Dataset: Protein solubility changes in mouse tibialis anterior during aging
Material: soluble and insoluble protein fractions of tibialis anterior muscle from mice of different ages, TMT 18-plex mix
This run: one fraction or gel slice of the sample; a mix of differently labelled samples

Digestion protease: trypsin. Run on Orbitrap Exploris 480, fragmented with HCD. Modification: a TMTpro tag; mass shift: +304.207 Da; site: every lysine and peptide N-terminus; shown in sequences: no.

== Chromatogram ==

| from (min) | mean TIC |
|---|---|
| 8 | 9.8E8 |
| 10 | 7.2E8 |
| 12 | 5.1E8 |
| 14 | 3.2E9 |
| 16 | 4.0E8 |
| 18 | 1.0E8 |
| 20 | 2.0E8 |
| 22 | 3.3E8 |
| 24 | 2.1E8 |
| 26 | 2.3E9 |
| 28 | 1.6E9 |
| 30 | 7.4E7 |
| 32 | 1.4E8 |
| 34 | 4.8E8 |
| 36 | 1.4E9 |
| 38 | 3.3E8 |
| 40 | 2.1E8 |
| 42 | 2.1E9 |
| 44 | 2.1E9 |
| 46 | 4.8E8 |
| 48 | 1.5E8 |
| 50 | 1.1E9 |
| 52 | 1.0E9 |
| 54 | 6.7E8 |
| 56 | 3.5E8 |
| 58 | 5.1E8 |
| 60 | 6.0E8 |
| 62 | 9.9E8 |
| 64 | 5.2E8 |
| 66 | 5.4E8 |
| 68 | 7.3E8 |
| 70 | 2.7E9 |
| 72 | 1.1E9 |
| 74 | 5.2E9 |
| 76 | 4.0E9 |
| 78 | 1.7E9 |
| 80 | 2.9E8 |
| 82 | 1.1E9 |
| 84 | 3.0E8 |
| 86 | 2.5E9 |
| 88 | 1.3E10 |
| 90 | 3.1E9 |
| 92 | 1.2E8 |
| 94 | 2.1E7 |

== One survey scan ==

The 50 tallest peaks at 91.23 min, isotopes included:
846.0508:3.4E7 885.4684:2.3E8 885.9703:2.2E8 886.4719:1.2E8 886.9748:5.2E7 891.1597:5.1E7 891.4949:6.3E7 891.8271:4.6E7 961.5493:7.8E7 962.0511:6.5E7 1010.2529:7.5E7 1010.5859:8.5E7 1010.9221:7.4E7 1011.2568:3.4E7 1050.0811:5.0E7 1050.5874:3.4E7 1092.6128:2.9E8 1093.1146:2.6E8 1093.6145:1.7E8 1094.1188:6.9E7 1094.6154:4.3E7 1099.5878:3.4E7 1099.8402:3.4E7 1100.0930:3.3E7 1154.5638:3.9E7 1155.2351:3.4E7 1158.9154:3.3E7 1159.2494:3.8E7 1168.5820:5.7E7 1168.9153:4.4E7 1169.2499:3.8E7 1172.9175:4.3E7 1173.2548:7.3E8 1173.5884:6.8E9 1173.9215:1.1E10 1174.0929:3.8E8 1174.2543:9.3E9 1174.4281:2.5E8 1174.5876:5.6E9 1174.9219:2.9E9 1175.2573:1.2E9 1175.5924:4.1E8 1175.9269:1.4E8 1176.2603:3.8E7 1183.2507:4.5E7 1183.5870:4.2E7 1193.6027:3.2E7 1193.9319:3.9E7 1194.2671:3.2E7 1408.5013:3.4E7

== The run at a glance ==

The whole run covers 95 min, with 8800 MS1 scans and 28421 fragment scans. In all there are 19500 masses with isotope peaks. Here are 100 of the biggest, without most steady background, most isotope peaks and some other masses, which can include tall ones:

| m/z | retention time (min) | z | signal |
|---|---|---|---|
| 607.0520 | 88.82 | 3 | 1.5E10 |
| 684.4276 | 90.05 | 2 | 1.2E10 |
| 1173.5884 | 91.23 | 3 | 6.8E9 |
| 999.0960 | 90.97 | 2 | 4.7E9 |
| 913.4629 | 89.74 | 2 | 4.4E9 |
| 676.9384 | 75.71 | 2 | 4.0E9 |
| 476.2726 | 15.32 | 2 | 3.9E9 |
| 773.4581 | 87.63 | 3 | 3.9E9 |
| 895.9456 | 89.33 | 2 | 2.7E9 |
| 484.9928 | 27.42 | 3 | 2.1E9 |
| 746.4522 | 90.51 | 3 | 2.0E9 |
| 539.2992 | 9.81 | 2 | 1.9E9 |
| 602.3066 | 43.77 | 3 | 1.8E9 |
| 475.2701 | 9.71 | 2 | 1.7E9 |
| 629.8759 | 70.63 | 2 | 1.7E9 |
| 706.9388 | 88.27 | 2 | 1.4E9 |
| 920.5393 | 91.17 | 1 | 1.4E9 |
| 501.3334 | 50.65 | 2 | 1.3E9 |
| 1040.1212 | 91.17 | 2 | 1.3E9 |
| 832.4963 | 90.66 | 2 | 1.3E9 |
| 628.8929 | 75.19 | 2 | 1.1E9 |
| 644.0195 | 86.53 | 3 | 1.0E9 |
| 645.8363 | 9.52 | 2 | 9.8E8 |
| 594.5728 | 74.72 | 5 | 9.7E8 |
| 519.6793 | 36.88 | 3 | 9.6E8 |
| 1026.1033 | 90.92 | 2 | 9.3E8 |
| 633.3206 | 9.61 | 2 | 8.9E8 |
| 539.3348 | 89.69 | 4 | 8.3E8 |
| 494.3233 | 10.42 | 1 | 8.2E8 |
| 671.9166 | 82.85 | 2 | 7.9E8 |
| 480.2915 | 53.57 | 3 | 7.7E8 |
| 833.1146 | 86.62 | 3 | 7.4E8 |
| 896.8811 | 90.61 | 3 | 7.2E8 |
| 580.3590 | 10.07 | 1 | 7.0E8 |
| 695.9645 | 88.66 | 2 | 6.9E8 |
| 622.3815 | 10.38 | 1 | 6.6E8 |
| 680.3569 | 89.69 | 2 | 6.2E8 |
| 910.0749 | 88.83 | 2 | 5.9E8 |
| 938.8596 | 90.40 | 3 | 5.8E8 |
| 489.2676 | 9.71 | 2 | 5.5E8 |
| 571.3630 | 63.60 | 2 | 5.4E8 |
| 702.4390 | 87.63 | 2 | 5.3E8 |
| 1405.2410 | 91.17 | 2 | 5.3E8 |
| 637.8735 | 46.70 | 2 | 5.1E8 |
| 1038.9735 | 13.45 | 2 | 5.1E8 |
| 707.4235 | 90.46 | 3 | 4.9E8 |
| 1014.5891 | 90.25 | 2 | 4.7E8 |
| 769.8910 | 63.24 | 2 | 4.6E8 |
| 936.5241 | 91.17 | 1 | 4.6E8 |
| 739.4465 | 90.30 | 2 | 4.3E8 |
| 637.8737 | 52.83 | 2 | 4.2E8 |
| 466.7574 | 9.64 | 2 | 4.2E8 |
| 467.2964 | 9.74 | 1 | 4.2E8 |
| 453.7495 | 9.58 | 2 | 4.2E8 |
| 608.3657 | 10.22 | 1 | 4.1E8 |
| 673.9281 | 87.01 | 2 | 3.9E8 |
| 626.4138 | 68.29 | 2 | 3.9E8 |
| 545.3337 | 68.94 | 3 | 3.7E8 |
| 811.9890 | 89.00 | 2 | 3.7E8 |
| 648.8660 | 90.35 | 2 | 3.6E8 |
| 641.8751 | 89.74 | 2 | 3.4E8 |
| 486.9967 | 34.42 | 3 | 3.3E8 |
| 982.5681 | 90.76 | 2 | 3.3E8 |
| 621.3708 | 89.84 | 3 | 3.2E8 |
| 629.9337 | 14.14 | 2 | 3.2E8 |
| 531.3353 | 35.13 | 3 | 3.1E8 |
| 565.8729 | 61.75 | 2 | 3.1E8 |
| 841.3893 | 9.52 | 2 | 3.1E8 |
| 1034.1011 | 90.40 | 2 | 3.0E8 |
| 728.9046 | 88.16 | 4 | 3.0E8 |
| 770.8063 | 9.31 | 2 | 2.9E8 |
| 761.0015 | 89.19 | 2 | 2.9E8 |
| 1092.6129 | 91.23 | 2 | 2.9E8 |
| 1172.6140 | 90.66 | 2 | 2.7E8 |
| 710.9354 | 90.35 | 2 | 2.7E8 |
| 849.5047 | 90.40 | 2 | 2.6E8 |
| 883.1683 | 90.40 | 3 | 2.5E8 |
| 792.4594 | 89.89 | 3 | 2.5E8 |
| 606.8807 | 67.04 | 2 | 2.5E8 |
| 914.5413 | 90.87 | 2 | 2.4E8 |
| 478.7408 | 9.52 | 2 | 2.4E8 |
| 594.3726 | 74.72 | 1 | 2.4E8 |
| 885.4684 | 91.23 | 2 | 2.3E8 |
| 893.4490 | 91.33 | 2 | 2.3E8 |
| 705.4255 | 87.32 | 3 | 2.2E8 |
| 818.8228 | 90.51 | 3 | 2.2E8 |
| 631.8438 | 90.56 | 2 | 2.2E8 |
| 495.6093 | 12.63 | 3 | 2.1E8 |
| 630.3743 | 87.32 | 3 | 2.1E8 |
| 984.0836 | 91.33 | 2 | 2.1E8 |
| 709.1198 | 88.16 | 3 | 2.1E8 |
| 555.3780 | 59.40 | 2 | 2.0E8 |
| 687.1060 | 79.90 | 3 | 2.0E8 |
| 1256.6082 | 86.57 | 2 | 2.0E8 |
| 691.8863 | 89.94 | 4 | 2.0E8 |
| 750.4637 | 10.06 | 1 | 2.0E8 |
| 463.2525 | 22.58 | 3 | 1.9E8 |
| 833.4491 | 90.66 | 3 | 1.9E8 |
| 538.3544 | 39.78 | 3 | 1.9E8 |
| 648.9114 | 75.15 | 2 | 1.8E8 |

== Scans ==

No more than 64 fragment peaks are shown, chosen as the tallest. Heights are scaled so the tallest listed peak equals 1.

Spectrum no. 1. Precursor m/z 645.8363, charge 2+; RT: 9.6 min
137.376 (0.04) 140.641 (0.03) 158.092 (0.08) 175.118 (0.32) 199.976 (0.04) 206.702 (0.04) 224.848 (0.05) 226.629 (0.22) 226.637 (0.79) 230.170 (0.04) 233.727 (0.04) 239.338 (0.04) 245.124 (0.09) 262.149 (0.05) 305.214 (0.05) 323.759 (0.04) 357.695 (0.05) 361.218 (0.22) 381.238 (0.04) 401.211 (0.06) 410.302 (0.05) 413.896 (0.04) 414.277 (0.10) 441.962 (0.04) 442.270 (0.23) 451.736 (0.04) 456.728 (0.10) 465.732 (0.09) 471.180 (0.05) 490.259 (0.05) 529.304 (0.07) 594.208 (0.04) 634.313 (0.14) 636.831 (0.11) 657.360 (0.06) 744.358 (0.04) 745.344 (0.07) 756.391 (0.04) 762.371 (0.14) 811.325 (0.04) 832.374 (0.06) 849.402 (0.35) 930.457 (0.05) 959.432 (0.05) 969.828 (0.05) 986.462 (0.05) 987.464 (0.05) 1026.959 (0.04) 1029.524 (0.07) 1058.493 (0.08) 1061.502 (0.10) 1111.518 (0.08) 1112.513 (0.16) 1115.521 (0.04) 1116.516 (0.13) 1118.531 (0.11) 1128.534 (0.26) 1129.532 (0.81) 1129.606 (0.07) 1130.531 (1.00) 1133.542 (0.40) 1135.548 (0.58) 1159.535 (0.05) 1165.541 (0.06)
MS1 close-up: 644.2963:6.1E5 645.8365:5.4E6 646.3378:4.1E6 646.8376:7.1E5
Leading candidate: HSQGSEVSR
ID confidence: high
Assignments:
- 175.118: y1
- 262.149: y2
- 361.218: y3
- 490.259: y4
- 634.313: y6
- 762.371: y7
- 849.402: y8
- 442.270: b1
- 529.304: b2
- 657.360: b3
- 357.695: b4(2+)
- 401.211: b5(2+)
- 930.457: b6
- 465.732: b6(2+)
- 1029.524: b7
- 158.092: y1-NH3
- 245.124: y2-NH3
- 744.358: y7-H2O
- 745.344: y7-NH3
- 832.374: y8-NH3
- 456.728: b6-H2O(2+)
- 414.277: a1
- 636.831: prec-H2O(2+)
- 305.214: tag ion

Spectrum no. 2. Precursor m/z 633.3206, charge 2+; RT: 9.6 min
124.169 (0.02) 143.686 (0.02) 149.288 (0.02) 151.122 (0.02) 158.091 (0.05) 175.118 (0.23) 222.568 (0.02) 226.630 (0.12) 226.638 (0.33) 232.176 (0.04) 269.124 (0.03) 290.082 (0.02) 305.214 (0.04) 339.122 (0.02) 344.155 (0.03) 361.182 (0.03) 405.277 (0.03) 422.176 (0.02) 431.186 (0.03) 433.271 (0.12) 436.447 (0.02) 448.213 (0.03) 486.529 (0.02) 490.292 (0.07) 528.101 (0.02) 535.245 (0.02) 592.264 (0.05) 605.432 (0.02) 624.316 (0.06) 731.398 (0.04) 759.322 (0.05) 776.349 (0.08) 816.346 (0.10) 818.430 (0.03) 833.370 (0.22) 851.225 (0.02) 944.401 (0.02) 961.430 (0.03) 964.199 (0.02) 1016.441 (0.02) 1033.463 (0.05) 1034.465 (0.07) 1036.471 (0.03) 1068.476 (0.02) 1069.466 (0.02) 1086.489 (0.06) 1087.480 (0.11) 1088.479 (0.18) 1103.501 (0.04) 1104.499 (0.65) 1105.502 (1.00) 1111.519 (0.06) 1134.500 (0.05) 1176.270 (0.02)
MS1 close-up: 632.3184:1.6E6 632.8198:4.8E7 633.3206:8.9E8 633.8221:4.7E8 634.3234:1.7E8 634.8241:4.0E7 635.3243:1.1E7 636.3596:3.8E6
Leading candidate: QGPSGSSGER
ID confidence: high
Assignments:
- 175.118: y1
- 361.182: y3
- 448.213: y4
- 535.245: y5
- 592.264: y6
- 776.349: y8
- 833.370: y9
- 433.271: b1
- 490.292: b2
- 731.398: b5
- 818.430: b6
- 158.091: y1-NH3
- 344.155: y3-NH3
- 431.186: y4-NH3
- 759.322: y8-NH3
- 816.346: y9-NH3
- 405.277: a1
- 624.316: prec-H2O(2+)
- 305.214: tag ion

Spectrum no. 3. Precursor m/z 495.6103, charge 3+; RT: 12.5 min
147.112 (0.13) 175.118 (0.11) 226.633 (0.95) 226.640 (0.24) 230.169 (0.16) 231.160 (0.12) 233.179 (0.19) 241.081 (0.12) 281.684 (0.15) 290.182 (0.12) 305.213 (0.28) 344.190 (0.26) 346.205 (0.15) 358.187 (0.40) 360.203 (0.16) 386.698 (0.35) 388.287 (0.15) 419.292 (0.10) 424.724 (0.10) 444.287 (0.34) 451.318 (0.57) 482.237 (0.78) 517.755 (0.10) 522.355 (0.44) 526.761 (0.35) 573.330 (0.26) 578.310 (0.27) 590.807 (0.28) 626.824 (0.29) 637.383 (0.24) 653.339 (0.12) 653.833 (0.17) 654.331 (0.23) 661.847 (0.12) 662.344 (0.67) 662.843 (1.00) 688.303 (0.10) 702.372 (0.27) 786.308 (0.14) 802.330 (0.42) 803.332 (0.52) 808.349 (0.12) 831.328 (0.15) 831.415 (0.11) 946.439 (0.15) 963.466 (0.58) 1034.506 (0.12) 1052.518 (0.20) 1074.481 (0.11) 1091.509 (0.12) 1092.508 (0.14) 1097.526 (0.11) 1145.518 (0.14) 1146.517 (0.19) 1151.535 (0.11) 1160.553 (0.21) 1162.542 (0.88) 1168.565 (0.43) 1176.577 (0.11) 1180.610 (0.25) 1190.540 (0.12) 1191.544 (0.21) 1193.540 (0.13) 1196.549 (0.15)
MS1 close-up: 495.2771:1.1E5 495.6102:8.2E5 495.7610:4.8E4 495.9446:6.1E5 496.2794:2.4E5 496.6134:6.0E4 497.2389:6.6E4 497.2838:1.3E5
Leading candidate: REEEDAK
ID confidence: high
Assignments:
- 451.318: y1
- 522.355: y2
- 637.383: y3
- 231.160: b1(2+)
- 360.203: b3(2+)
- 424.724: b4(2+)
- 963.466: b5
- 482.237: b5(2+)
- 1034.506: b6
- 517.755: b6(2+)
- 573.330: b2-NH3
- 702.372: b3-NH3
- 831.415: b4-NH3
- 946.439: b5-NH3
- 305.213: tag ion

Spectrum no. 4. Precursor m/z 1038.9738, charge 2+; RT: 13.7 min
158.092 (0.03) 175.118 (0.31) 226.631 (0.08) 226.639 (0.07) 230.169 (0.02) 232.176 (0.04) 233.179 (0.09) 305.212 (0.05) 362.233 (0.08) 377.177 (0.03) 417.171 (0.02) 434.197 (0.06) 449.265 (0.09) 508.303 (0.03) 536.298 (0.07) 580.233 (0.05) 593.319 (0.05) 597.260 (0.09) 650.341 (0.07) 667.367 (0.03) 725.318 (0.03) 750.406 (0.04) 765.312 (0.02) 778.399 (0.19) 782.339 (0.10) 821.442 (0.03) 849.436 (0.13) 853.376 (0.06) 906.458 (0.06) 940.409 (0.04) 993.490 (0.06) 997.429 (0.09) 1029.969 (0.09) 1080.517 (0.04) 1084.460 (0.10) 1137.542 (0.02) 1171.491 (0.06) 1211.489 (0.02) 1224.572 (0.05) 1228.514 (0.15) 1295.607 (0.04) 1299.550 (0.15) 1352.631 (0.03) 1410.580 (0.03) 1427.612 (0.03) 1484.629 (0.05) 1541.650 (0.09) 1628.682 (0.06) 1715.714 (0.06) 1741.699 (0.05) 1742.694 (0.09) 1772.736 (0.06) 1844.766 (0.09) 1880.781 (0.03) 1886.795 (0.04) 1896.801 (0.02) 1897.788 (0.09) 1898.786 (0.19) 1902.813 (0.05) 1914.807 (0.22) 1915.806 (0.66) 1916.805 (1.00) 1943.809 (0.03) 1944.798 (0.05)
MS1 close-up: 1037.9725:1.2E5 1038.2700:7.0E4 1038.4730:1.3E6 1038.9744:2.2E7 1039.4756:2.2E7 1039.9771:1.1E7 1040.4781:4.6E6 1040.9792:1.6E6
Leading candidate: GSSGGQAGSSGSAGQYGSDR
ID confidence: high
Assignments:
- 175.118: y1
- 377.177: y3
- 434.197: y4
- 597.260: y5
- 725.318: y6
- 782.339: y7
- 853.376: y8
- 940.409: y9
- 997.429: y10
- 1084.460: y11
- 1171.491: y12
- 1228.514: y13
- 1299.550: y14
- 1427.612: y15
- 1484.629: y16
- 1541.650: y17
- 1628.682: y18
- 1715.714: y19
- 362.233: b1
- 449.265: b2
- 536.298: b3
- 593.319: b4
- 650.341: b5
- 778.399: b6
- 849.436: b7
- 906.458: b8
- 993.490: b9
- 1080.517: b10
- 1137.542: b11
- 1224.572: b12
- 1295.607: b13
- 1352.631: b14
- 158.092: y1-NH3
- 417.171: y4-NH3
- 580.233: y5-NH3
- 765.312: y7-NH3
- 1211.489: y13-NH3
- 1410.580: y15-NH3
- 508.303: a3
- 750.406: a6
- 821.442: a7
- 1029.969: prec-H2O(2+)
- 305.212: tag ion

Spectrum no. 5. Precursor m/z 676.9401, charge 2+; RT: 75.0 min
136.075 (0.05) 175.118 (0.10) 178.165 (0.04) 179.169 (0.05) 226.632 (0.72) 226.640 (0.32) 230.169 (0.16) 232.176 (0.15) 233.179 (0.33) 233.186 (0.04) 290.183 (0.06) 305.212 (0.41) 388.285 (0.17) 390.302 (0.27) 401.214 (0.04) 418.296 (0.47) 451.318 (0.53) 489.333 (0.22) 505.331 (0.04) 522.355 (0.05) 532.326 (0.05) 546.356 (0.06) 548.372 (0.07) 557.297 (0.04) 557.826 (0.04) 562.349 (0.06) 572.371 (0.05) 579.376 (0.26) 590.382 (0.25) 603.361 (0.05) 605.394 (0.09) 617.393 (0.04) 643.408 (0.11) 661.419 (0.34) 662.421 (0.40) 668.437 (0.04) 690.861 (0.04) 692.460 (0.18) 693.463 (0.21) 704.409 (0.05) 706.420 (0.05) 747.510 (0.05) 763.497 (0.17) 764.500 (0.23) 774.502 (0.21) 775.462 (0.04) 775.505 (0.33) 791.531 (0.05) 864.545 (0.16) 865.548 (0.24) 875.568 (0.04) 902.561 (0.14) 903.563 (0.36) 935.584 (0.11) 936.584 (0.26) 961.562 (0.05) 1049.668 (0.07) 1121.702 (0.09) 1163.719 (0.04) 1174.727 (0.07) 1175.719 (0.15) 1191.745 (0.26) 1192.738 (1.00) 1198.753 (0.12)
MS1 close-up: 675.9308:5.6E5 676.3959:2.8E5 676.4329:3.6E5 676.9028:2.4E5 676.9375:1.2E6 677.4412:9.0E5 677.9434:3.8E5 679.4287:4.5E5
Leading candidate: LATALQK
ID confidence: fairly high
Assignments:
- 451.318: y1
- 579.376: y2
- 692.460: y3
- 763.497: y4
- 864.545: y5
- 935.584: y6
- 418.296: b1
- 489.333: b2
- 590.382: b3
- 661.419: b4
- 774.502: b5
- 902.561: b6
- 562.349: y2-NH3
- 572.371: b3-H2O
- 643.408: b4-H2O
- 390.302: a1
- 305.212: tag ion

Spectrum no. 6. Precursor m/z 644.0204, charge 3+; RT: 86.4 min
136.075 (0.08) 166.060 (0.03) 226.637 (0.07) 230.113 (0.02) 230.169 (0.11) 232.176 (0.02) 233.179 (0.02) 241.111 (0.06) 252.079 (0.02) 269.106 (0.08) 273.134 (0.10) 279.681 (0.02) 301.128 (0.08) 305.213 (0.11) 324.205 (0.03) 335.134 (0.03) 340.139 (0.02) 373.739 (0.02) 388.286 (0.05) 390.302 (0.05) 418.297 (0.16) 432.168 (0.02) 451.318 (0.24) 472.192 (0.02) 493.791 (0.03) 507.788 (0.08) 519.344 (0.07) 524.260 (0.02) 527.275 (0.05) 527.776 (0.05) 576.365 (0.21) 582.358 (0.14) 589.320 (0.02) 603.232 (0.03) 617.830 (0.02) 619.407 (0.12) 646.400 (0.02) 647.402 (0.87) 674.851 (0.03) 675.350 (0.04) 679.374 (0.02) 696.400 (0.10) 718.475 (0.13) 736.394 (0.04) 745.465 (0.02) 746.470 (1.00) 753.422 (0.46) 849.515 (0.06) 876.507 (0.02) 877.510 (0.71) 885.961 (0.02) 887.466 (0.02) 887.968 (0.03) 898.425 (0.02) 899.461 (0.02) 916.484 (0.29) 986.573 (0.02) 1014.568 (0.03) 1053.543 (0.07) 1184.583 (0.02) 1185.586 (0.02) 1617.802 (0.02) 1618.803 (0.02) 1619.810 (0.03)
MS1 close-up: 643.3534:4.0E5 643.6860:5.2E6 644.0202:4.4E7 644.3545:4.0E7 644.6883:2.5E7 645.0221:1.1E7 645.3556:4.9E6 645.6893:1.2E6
Leading candidate: LTGAVMHYGNMK
ID confidence: high
Assignments:
- 451.318: y1
- 582.358: y2
- 696.400: y3
- 753.422: y4
- 916.484: y5
- 1053.543: y6
- 527.275: y6(2+)
- 1184.583: y7
- 418.297: b1
- 519.344: b2
- 576.365: b3
- 647.402: b4
- 746.470: b5
- 877.510: b6
- 1014.568: b7
- 507.788: b7(2+)
- 589.320: b8(2+)
- 617.830: b9(2+)
- 674.851: b10(2+)
- 679.374: y3-NH3
- 736.394: y4-NH3
- 899.461: y5-NH3
- 390.302: a1
- 619.407: a4
- 718.475: a5
- 849.515: a6
- 986.573: a7
- 230.113: int. TGA
- 241.111: int. MH-CO
- 269.106: int. MH
- 273.134: int. HY-CO
- 301.128: int. HY
- 335.134: int. YGN
- 432.168: int. MHY
- 472.192: int. HYGN
- 136.075: imm Y
- 305.213: tag ion
- 527.776: y6(2+)+i
- 675.350: b10(2+)+i
- 1185.586: y7+i

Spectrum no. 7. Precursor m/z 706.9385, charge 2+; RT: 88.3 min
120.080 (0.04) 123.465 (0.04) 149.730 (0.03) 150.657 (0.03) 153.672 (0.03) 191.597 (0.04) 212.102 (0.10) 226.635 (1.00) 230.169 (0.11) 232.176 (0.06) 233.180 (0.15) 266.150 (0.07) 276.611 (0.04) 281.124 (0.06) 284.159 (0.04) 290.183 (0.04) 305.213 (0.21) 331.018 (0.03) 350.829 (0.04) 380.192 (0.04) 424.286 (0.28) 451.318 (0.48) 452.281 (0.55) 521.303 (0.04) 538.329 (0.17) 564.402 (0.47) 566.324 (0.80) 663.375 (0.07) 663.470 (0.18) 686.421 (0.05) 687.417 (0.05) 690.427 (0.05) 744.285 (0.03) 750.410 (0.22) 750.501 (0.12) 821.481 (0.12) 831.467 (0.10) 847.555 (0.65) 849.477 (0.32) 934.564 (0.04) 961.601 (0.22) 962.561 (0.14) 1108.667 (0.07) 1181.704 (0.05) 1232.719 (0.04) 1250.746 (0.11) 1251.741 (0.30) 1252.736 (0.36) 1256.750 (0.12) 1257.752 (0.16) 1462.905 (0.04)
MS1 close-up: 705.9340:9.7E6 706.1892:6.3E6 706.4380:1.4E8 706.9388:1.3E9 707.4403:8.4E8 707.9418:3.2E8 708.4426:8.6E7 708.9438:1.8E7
Leading candidate: FNPSVLK
ID confidence: high
Assignments:
- 451.318: y1
- 564.402: y2
- 663.470: y3
- 750.501: y4
- 847.555: y5
- 961.601: y6
- 452.281: b1
- 566.324: b2
- 663.375: b3
- 750.410: b4
- 849.477: b5
- 962.561: b6
- 831.467: b5-H2O
- 538.329: a2
- 821.481: a5
- 934.564: a6
- 212.102: int. NP
- 266.150: int. PSV-H2O
- 284.159: int. PSV
- 120.080: imm F
- 305.213: tag ion

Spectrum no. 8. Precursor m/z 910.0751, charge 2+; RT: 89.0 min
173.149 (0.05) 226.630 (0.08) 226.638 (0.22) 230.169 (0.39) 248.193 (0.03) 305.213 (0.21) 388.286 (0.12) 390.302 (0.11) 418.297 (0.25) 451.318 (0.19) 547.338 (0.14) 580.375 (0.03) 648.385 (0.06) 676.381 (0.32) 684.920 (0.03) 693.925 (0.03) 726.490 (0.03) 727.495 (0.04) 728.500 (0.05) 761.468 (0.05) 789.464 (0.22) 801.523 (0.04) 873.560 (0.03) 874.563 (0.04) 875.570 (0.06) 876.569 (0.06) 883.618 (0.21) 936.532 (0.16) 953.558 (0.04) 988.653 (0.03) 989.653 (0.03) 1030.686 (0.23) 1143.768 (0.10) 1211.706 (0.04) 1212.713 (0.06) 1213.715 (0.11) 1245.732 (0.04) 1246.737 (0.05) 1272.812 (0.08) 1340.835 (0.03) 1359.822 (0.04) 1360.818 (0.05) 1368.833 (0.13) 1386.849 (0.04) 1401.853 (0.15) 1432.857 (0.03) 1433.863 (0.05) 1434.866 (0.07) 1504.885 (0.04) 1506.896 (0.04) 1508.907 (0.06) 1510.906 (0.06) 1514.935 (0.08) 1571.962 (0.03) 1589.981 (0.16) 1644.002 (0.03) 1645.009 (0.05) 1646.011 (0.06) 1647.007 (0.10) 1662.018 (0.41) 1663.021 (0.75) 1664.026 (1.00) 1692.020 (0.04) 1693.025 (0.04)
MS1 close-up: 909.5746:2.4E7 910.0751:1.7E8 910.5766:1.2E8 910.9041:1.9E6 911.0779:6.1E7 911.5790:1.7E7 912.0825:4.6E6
Leading candidate: IEEIFKK
ID confidence: high
Assignments:
- 451.318: y1
- 883.618: y2
- 1030.686: y3
- 1143.768: y4
- 1272.812: y5
- 1401.853: y6
- 418.297: b1
- 547.338: b2
- 676.381: b3
- 789.464: b4
- 936.532: b5
- 1368.833: b6
- 684.920: b6(2+)
- 390.302: a1
- 648.385: a3
- 761.468: a4
- 1340.835: a6
- 305.213: tag ion

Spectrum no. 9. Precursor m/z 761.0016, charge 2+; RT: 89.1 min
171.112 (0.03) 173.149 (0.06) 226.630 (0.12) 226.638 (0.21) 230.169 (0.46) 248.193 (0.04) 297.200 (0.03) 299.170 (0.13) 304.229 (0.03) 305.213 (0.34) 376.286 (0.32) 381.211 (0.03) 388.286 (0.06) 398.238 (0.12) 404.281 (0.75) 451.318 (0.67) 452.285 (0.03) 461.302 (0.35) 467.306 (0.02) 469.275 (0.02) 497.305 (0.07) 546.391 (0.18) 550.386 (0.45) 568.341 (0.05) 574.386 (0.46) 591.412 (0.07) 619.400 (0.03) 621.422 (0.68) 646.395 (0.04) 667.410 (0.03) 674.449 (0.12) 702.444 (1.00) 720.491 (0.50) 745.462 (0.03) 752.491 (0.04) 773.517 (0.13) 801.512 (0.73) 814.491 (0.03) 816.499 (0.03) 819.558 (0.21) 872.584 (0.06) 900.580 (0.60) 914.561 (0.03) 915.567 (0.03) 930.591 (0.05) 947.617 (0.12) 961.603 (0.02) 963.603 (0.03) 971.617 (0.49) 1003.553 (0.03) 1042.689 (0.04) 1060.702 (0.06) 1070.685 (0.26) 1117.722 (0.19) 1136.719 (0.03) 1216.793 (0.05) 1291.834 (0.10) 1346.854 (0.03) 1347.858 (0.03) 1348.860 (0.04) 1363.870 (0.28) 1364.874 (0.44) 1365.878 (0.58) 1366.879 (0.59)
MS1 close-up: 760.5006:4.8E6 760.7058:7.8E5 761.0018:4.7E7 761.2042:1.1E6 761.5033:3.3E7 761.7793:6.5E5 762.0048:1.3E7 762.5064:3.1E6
Leading candidate: VGLQVVAVK
ID confidence: high
Assignments:
- 451.318: y1
- 550.386: y2
- 621.422: y3
- 720.491: y4
- 819.558: y5
- 947.617: y6
- 1060.702: y7
- 1117.722: y8
- 404.281: b1
- 461.302: b2
- 574.386: b3
- 702.444: b4
- 801.512: b5
- 900.580: b6
- 971.617: b7
- 1070.685: b8
- 930.591: y6-NH3
- 376.286: a1
- 546.391: a3
- 674.449: a4
- 773.517: a5
- 872.584: a6
- 1042.689: a8
- 752.491: prec-NH3(2+)
- 171.112: int. GL
- 299.170: int. GLQ
- 398.238: int. GLQV
- 305.213: tag ion

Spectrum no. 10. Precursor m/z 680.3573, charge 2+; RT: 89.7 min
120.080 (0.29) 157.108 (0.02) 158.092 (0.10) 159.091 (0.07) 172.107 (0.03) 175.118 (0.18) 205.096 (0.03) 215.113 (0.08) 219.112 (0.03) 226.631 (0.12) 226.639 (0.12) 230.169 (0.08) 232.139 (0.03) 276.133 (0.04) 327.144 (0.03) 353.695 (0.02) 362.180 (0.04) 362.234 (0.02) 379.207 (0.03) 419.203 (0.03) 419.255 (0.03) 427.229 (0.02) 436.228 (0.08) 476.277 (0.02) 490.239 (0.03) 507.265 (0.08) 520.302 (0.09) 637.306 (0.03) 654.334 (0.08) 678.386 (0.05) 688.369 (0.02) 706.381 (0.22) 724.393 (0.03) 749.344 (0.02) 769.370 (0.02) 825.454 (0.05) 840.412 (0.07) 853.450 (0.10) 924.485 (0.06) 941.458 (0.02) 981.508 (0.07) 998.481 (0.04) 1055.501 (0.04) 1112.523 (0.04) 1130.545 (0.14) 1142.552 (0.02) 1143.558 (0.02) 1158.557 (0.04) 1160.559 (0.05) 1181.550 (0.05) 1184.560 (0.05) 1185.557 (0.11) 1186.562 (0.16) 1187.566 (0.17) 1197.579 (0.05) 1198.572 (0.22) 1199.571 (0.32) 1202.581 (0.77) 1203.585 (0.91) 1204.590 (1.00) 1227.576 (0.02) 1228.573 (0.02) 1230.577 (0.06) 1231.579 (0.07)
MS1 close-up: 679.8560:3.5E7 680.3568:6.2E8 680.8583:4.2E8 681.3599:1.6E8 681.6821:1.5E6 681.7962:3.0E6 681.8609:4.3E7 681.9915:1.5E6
Leading candidate: GGTWFAGFGR
ID confidence: high
Assignments:
- 175.118: y1
- 232.139: y2
- 379.207: y3
- 436.228: y4
- 507.265: y5
- 654.334: y6
- 840.412: y7
- 941.458: y8
- 998.481: y9
- 362.234: b1
- 419.255: b2
- 520.302: b3
- 706.381: b4
- 853.450: b5
- 924.485: b6
- 981.508: b7
- 157.108: y1-H2O
- 158.092: y1-NH3
- 215.113: y2-NH3
- 362.180: y3-NH3
- 419.203: y4-NH3
- 490.239: y5-NH3
- 637.306: y6-NH3
- 688.369: b4-H2O
- 678.386: a4
- 825.454: a5
- 276.133: int. FAG
- 120.080: imm F
- 159.091: imm W

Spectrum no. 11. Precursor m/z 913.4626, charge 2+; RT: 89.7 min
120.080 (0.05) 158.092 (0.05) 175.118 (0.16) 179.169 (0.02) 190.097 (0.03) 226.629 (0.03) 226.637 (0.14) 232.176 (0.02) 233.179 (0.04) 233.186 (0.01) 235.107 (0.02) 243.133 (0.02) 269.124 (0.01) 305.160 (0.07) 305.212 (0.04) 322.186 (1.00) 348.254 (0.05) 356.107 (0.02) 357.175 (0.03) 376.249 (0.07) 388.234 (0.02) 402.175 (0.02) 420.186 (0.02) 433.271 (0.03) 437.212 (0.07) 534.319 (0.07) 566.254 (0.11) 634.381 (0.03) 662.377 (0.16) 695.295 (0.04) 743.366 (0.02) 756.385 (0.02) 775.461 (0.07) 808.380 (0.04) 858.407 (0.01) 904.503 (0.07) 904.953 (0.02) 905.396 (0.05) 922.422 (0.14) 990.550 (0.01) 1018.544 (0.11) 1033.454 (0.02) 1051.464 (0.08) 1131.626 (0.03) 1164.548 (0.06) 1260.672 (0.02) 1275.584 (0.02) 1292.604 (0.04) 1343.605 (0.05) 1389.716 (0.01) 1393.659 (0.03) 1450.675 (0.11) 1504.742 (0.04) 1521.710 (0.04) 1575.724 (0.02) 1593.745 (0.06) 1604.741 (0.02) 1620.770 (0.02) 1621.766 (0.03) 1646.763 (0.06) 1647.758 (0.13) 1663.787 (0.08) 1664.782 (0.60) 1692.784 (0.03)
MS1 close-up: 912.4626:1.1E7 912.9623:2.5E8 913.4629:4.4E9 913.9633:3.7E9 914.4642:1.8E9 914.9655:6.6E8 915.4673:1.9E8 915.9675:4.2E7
Leading candidate: AGTQIENIEEDFR
ID confidence: high
Assignments:
- 175.118: y1
- 322.186: y2
- 437.212: y3
- 566.254: y4
- 695.295: y5
- 808.380: y6
- 922.422: y7
- 1051.464: y8
- 1164.548: y9
- 1292.604: y10
- 1393.659: y11
- 1450.675: y12
- 376.249: b1
- 433.271: b2
- 534.319: b3
- 662.377: b4
- 775.461: b5
- 904.503: b6
- 1018.544: b7
- 1131.626: b8
- 1260.672: b9
- 1389.716: b10
- 1504.742: b11
- 158.092: y1-NH3
- 305.160: y2-NH3
- 420.186: y3-NH3
- 905.396: y7-NH3
- 1033.454: y8-H2O
- 1275.584: y10-NH3
- 348.254: a1
- 634.381: a4
- 990.550: a7
- 904.953: prec-NH3(2+)
- 243.133: int. IE
- 357.175: int. IEN
- 120.080: imm F
- 305.212: tag ion

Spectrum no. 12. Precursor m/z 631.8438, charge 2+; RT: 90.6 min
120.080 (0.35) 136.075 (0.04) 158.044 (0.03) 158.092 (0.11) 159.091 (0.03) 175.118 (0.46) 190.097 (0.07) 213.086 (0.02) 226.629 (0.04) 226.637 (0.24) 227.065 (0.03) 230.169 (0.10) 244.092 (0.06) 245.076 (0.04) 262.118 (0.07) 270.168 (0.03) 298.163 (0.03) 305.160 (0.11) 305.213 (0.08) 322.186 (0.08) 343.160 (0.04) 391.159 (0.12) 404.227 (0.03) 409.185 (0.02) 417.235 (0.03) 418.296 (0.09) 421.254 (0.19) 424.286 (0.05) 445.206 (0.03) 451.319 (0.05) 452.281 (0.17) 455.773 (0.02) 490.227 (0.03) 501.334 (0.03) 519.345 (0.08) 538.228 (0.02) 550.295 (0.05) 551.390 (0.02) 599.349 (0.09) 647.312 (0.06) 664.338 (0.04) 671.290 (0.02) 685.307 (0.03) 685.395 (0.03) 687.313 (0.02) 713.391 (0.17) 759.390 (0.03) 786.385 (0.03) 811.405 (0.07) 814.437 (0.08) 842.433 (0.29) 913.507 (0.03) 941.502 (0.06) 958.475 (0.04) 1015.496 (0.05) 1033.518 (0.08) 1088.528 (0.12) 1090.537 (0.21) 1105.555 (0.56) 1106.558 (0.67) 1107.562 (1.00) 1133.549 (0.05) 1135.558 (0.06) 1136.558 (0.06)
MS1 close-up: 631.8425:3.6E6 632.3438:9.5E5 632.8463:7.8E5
Leading candidate: FFNEVFR
ID confidence: high
Assignments:
- 175.118: y1
- 322.186: y2
- 421.254: y3
- 550.295: y4
- 664.338: y5
- 811.405: y6
- 452.281: b1
- 599.349: b2
- 713.391: b3
- 842.433: b4
- 941.502: b5
- 158.092: y1-NH3
- 305.160: y2-NH3
- 404.227: y3-NH3
- 647.312: y5-NH3
- 424.286: a1
- 685.395: a3
- 814.437: a4
- 913.507: a5
- 343.160: int. NEV
- 391.159: int. FNE
- 490.227: int. FNEV
- 120.080: imm F
- 305.213: tag ion

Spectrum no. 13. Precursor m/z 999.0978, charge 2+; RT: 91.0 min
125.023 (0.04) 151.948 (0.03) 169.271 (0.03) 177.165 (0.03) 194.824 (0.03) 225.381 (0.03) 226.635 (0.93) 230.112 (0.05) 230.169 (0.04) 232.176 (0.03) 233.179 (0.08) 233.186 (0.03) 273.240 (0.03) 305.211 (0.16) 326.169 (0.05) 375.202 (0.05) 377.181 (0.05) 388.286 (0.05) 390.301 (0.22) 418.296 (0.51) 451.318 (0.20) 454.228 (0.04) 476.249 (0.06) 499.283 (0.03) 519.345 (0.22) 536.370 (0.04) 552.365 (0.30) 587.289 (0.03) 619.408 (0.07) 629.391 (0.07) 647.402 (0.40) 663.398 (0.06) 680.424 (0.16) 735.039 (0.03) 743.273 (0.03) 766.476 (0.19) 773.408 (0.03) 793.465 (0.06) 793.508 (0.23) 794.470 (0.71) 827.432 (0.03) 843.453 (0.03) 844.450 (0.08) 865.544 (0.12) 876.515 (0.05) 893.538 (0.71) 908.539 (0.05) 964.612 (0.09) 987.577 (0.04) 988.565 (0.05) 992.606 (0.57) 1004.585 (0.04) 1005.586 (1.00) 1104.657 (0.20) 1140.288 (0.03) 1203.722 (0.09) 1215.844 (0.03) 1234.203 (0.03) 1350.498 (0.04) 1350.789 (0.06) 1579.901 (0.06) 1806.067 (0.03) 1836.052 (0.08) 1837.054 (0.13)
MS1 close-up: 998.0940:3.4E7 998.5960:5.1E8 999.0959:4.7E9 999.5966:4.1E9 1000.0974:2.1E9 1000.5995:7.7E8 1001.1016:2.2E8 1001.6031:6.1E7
Leading candidate: ITQFVVPDLQTK
ID confidence: high
Assignments:
- 451.318: y1
- 552.365: y2
- 680.424: y3
- 793.508: y4
- 908.539: y5
- 1005.586: y6
- 1104.657: y7
- 1203.722: y8
- 1350.789: y9
- 1579.901: y11
- 418.296: b1
- 519.345: b2
- 647.402: b3
- 794.470: b4
- 893.538: b5
- 992.606: b6
- 663.398: y3-NH3
- 987.577: y6-H2O
- 988.565: y6-NH3
- 629.391: b3-H2O
- 876.515: b5-NH3
- 390.301: a1
- 619.408: a3
- 766.476: a4
- 865.544: a5
- 964.612: a6
- 230.112: int. TQ
- 326.169: int. PDL
- 375.202: int. QFV
- 377.181: int. TQF
- 454.228: int. PDLQ
- 476.249: int. TQFV
- 305.211: tag ion

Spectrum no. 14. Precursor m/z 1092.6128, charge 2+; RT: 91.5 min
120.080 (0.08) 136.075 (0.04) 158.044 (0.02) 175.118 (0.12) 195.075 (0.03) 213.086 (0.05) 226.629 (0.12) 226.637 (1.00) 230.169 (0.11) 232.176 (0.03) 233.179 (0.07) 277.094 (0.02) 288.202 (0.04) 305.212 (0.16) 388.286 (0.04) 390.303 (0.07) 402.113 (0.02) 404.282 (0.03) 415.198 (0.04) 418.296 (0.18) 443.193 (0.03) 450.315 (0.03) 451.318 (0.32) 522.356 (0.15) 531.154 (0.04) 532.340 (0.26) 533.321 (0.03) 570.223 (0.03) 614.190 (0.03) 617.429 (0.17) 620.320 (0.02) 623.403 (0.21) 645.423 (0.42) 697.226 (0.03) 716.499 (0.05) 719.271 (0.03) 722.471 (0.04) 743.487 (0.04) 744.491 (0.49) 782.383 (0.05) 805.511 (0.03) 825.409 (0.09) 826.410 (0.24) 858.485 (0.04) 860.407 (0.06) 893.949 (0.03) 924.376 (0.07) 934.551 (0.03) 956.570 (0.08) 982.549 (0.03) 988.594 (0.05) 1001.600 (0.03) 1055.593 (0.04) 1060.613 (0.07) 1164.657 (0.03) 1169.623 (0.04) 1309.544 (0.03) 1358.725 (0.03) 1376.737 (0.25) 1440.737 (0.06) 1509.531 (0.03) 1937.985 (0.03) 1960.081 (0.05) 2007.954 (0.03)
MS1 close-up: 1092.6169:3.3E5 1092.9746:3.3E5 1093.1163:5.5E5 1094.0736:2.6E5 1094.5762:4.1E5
Leading candidate: INIVPDM[Oxidation]VEMVTAK
ID confidence: high
Assignments:
- 451.318: y1
- 522.356: y2
- 623.403: y3
- 722.471: y4
- 982.549: y6
- 1440.737: y10
- 418.296: b1
- 532.340: b2
- 645.423: b3
- 744.491: b4
- 956.570: b6
- 1164.657: y8-CH4SO
- 1376.737: y10-CH4SO
- 390.303: a1
- 617.429: a3
- 716.499: a4
- 1060.613: prec-CH4SO(2+)
- 213.086: int. PD
- 719.271: int. PDM[Oxidation]VEM
- 305.212: tag ion

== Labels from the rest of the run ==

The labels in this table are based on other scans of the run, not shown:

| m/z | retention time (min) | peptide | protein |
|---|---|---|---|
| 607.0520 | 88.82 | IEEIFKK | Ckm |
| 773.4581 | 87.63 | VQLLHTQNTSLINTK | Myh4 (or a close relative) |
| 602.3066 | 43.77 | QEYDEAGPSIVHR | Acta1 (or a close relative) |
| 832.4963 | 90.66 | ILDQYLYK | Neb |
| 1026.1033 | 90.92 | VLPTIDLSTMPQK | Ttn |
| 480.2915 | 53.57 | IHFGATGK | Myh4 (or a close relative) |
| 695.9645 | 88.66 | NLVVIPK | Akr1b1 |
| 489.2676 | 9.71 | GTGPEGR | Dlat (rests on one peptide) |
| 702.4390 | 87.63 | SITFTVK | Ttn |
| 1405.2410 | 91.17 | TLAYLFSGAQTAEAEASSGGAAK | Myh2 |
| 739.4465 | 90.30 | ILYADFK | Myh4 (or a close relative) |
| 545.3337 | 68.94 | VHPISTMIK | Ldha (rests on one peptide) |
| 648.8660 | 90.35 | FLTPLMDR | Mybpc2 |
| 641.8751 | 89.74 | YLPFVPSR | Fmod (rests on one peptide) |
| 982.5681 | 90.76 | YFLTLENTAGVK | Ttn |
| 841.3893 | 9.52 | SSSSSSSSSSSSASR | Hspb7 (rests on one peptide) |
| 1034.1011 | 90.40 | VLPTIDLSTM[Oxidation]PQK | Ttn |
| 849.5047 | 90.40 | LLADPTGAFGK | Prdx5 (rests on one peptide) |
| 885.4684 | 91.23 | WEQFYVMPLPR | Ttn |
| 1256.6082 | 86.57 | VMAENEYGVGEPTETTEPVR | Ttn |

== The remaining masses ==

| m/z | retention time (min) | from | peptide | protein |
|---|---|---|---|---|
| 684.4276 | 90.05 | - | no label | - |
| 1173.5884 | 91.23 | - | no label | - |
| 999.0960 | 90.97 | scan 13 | ITQFVVPDLQTK | Ttn |
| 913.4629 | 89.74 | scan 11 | AGTQIENIEEDFR | Actn3 (or a close relative) |
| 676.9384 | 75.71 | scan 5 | LATALQK | Tpm1 (or a close relative) |
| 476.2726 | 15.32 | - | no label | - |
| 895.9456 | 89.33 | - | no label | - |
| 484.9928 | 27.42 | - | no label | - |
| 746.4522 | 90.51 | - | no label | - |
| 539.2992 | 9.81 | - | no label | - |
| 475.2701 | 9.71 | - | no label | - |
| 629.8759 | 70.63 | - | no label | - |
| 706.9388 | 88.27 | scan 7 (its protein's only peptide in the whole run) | FNPSVLK | Ldb3 (or a close relative) (rests on one peptide) |
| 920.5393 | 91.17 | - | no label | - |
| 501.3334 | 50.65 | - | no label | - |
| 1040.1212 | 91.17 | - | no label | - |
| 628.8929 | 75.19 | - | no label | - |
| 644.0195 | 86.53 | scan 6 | LTGAVMHYGNMK | Myh4 (or a close relative) |
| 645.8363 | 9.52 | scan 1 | HSQGSEVSR | Myom1 |
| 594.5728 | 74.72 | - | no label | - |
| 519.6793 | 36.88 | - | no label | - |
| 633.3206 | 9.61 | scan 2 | QGPSGSSGER | Col1a1 |
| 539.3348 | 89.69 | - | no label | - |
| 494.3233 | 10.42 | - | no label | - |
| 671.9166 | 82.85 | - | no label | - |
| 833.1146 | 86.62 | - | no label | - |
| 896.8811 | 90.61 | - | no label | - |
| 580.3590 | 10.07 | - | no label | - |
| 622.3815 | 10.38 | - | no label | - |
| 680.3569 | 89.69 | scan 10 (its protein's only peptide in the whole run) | GGTWFAGFGR | Ndufv1 (rests on one peptide) |
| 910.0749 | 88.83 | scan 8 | IEEIFKK | Ckm |
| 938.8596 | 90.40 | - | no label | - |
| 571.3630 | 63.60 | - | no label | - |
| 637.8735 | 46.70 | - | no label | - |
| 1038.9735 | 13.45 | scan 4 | GSSGGQAGSSGSAGQYGSDR | Myoz1 |
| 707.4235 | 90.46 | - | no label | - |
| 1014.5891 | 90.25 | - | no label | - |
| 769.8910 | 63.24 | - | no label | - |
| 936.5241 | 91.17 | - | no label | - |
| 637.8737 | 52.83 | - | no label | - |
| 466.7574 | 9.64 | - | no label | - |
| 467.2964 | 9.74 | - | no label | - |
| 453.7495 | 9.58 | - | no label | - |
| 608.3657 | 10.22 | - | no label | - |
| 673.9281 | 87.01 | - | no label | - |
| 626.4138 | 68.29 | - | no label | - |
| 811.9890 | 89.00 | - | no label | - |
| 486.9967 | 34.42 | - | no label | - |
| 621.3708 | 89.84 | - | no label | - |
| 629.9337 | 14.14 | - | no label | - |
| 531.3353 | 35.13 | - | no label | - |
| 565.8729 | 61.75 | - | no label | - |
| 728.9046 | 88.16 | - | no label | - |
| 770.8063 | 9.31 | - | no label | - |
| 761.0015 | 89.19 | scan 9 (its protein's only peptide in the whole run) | VGLQVVAVK | Hspd1 (rests on one peptide) |
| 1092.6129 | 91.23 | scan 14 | INIVPDM[Oxidation]VEMVTAK | Neb |
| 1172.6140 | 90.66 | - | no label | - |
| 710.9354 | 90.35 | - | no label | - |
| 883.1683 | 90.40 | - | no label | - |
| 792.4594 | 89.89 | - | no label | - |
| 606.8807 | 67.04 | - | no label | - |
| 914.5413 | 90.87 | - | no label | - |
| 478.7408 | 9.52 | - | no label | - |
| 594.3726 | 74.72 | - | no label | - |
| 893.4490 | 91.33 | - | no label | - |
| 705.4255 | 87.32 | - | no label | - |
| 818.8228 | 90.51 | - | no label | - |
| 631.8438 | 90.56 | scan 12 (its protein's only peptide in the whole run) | FFNEVFR | Cpt2 (rests on one peptide) |
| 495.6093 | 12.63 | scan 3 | REEEDAK | Tnnt3 (or a close relative) |
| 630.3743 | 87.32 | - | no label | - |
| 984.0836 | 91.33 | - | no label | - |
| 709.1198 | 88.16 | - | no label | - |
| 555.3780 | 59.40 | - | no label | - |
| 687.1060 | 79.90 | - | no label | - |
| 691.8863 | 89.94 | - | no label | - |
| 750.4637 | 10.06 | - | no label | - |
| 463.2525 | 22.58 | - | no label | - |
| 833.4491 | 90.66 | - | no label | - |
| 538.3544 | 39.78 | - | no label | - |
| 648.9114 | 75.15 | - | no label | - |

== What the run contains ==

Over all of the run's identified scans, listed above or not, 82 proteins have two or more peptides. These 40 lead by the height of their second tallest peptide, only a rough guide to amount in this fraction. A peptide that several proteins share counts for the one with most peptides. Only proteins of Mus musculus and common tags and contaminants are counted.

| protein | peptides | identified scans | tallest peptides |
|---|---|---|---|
| Myosin-4 (Myh4, Q5SX39) | 32 | 238 | 3.9E9 1.0E9 7.7E8 |
| Titin (Ttn, A2ASS6) | 56 | 304 | 4.7E9 9.3E8 5.3E8 |
| Nebulin (Neb, A0A571BF58) | 17 | 43 | 1.3E9 2.9E8 1.7E8 |
| Citrate synthase, mitochondrial (Cs, Q9CZU6) | 2 | 8 | 9.2E8 1.7E8 |
| Aldo-keto reductase family 1 member B1 (Akr1b1, P45376) | 2 | 2 | 6.9E8 8.4E7 |
| Collagen alpha-1(I) chain (Col1a1, P11087) | 3 | 5 | 8.9E8 8.0E7 0 |
| Hexokinase-2 (Hk2, O08528) | 4 | 27 | 1.5E8 7.0E7 4.7E7 |
| Myomesin-1 (Myom1, Q62234) | 3 | 37 | 9.8E8 6.7E7 4.8E7 |
| Sarcoplasmic/endoplasmic reticulum calcium ATPase 1 (Atp2a1, Q8R429) | 5 | 22 | 4.7E7 4.5E7 2.8E7 |
| Alpha-actinin-3 (Actn3, O88990) | 7 | 55 | 4.4E9 4.0E7 3.7E7 |
| Plectin (Plec, Q9QXS1) | 9 | 23 | 9.1E7 3.3E7 2.1E7 |
| Transitional endoplasmic reticulum ATPase (Vcp, Q01853) | 5 | 23 | 3.9E7 2.2E7 1.6E7 |
| Myosin-1 (Myh1, Q5SX40) | 9 | 58 | 2.8E7 1.5E7 1.1E7 |
| Actin, alpha skeletal muscle (Acta1, P68134) | 11 | 137 | 1.8E9 1.1E7 8.7E6 |
| Isoform 2 of Sarcalumenin (Srl, Q7TQ48-1) (or a close relative) | 2 | 2 | 1.7E8 7.6E6 |
| CAP-Gly domain-containing linker protein 1 (Clip1, Q922J3) | 2 | 3 | 1.2E7 6.9E6 |
| Obscurin (Obscn, A2AAJ9) | 4 | 13 | 9.6E6 6.8E6 1.2E6 |
| Phosphoglucomutase-1 (Pgm1, Q9D0F9) | 2 | 18 | 1.2E8 6.1E6 |
| AHNAK nucleoprotein (Ahnak, E9Q616) | 4 | 6 | 2.0E7 6.1E6 1.6E6 |
| Ubiquitin-like modifier-activating enzyme 1 (Uba1, Q02053) | 2 | 5 | 6.3E7 6.0E6 |
| Myomesin 2 (Myom2, Q14BI5) | 3 | 6 | 1.7E8 5.7E6 0 |
| EH domain-binding protein 1-like protein 1 (Ehbp1l1, Q99MS7) | 2 | 2 | 6.1E6 5.7E6 |
| Histone H4 (H4c1, P62806) | 3 | 3 | 6.2E7 5.2E6 9.9E5 |
| Prelamin-A/C (Lmna, P48678) | 2 | 11 | 1.9E7 4.1E6 |
| Tropomyosin alpha-1 chain (Tpm1, P58771) | 4 | 51 | 4.0E9 3.9E6 8.0E5 |
| Vigilin (Hdlbp, Q8VDJ3) | 2 | 5 | 5.5E6 3.5E6 |
| Calcium load-activated calcium channel (Tmco1, Q921L3) | 2 | 7 | 5.1E6 3.4E6 |
| Synemin (Synm, Q70IV5) | 3 | 3 | 1.8E7 2.9E6 9.3E5 |
| Myosin-binding protein C, slow-type (Mybpc1, A0A571BEN1) | 3 | 6 | 1.4E7 2.3E6 1.1E5 |
| Glutathione S-transferase Mu 7 (Gstm7, Q80W21) (or a close relative) | 2 | 6 | 1.2E8 2.2E6 |
| Methionine--tRNA ligase, cytoplasmic (Mars1, Q68FL6) | 2 | 2 | 8.5E6 2.0E6 |
| Endoplasmin (Hsp90b1, P08113) | 3 | 3 | 6.8E7 1.9E6 0 |
| Ankyrin-1 (Ank1, Q02357) | 2 | 11 | 2.7E6 1.7E6 |
| Myosin-binding protein C, fast-type (Mybpc2, Q5XKE0) | 3 | 10 | 3.6E8 1.6E6 1.1E6 |
| Filamin-C (Flnc, Q8VHX6) | 4 | 8 | 1.8E7 1.6E6 4.9E5 |
| Cytochrome c1, heme protein, mitochondrial (Cyc1, Q9D0M3) | 2 | 2 | 5.1E6 1.6E6 |
| Retinol dehydrogenase 14 (Rdh14, Q9ERI6) | 2 | 7 | 3.7E6 1.4E6 |
| Myosin-2 (Myh2, G3UW82) | 3 | 5 | 5.3E8 1.2E6 1.2E6 |
| Uncharacterized protein C4orf54 homolog (E0CYV9) | 2 | 10 | 4.9E6 1.0E6 |
| Caldesmon 1 (Cald1, E9QA15) | 2 | 7 | 1.4E6 8.5E5 |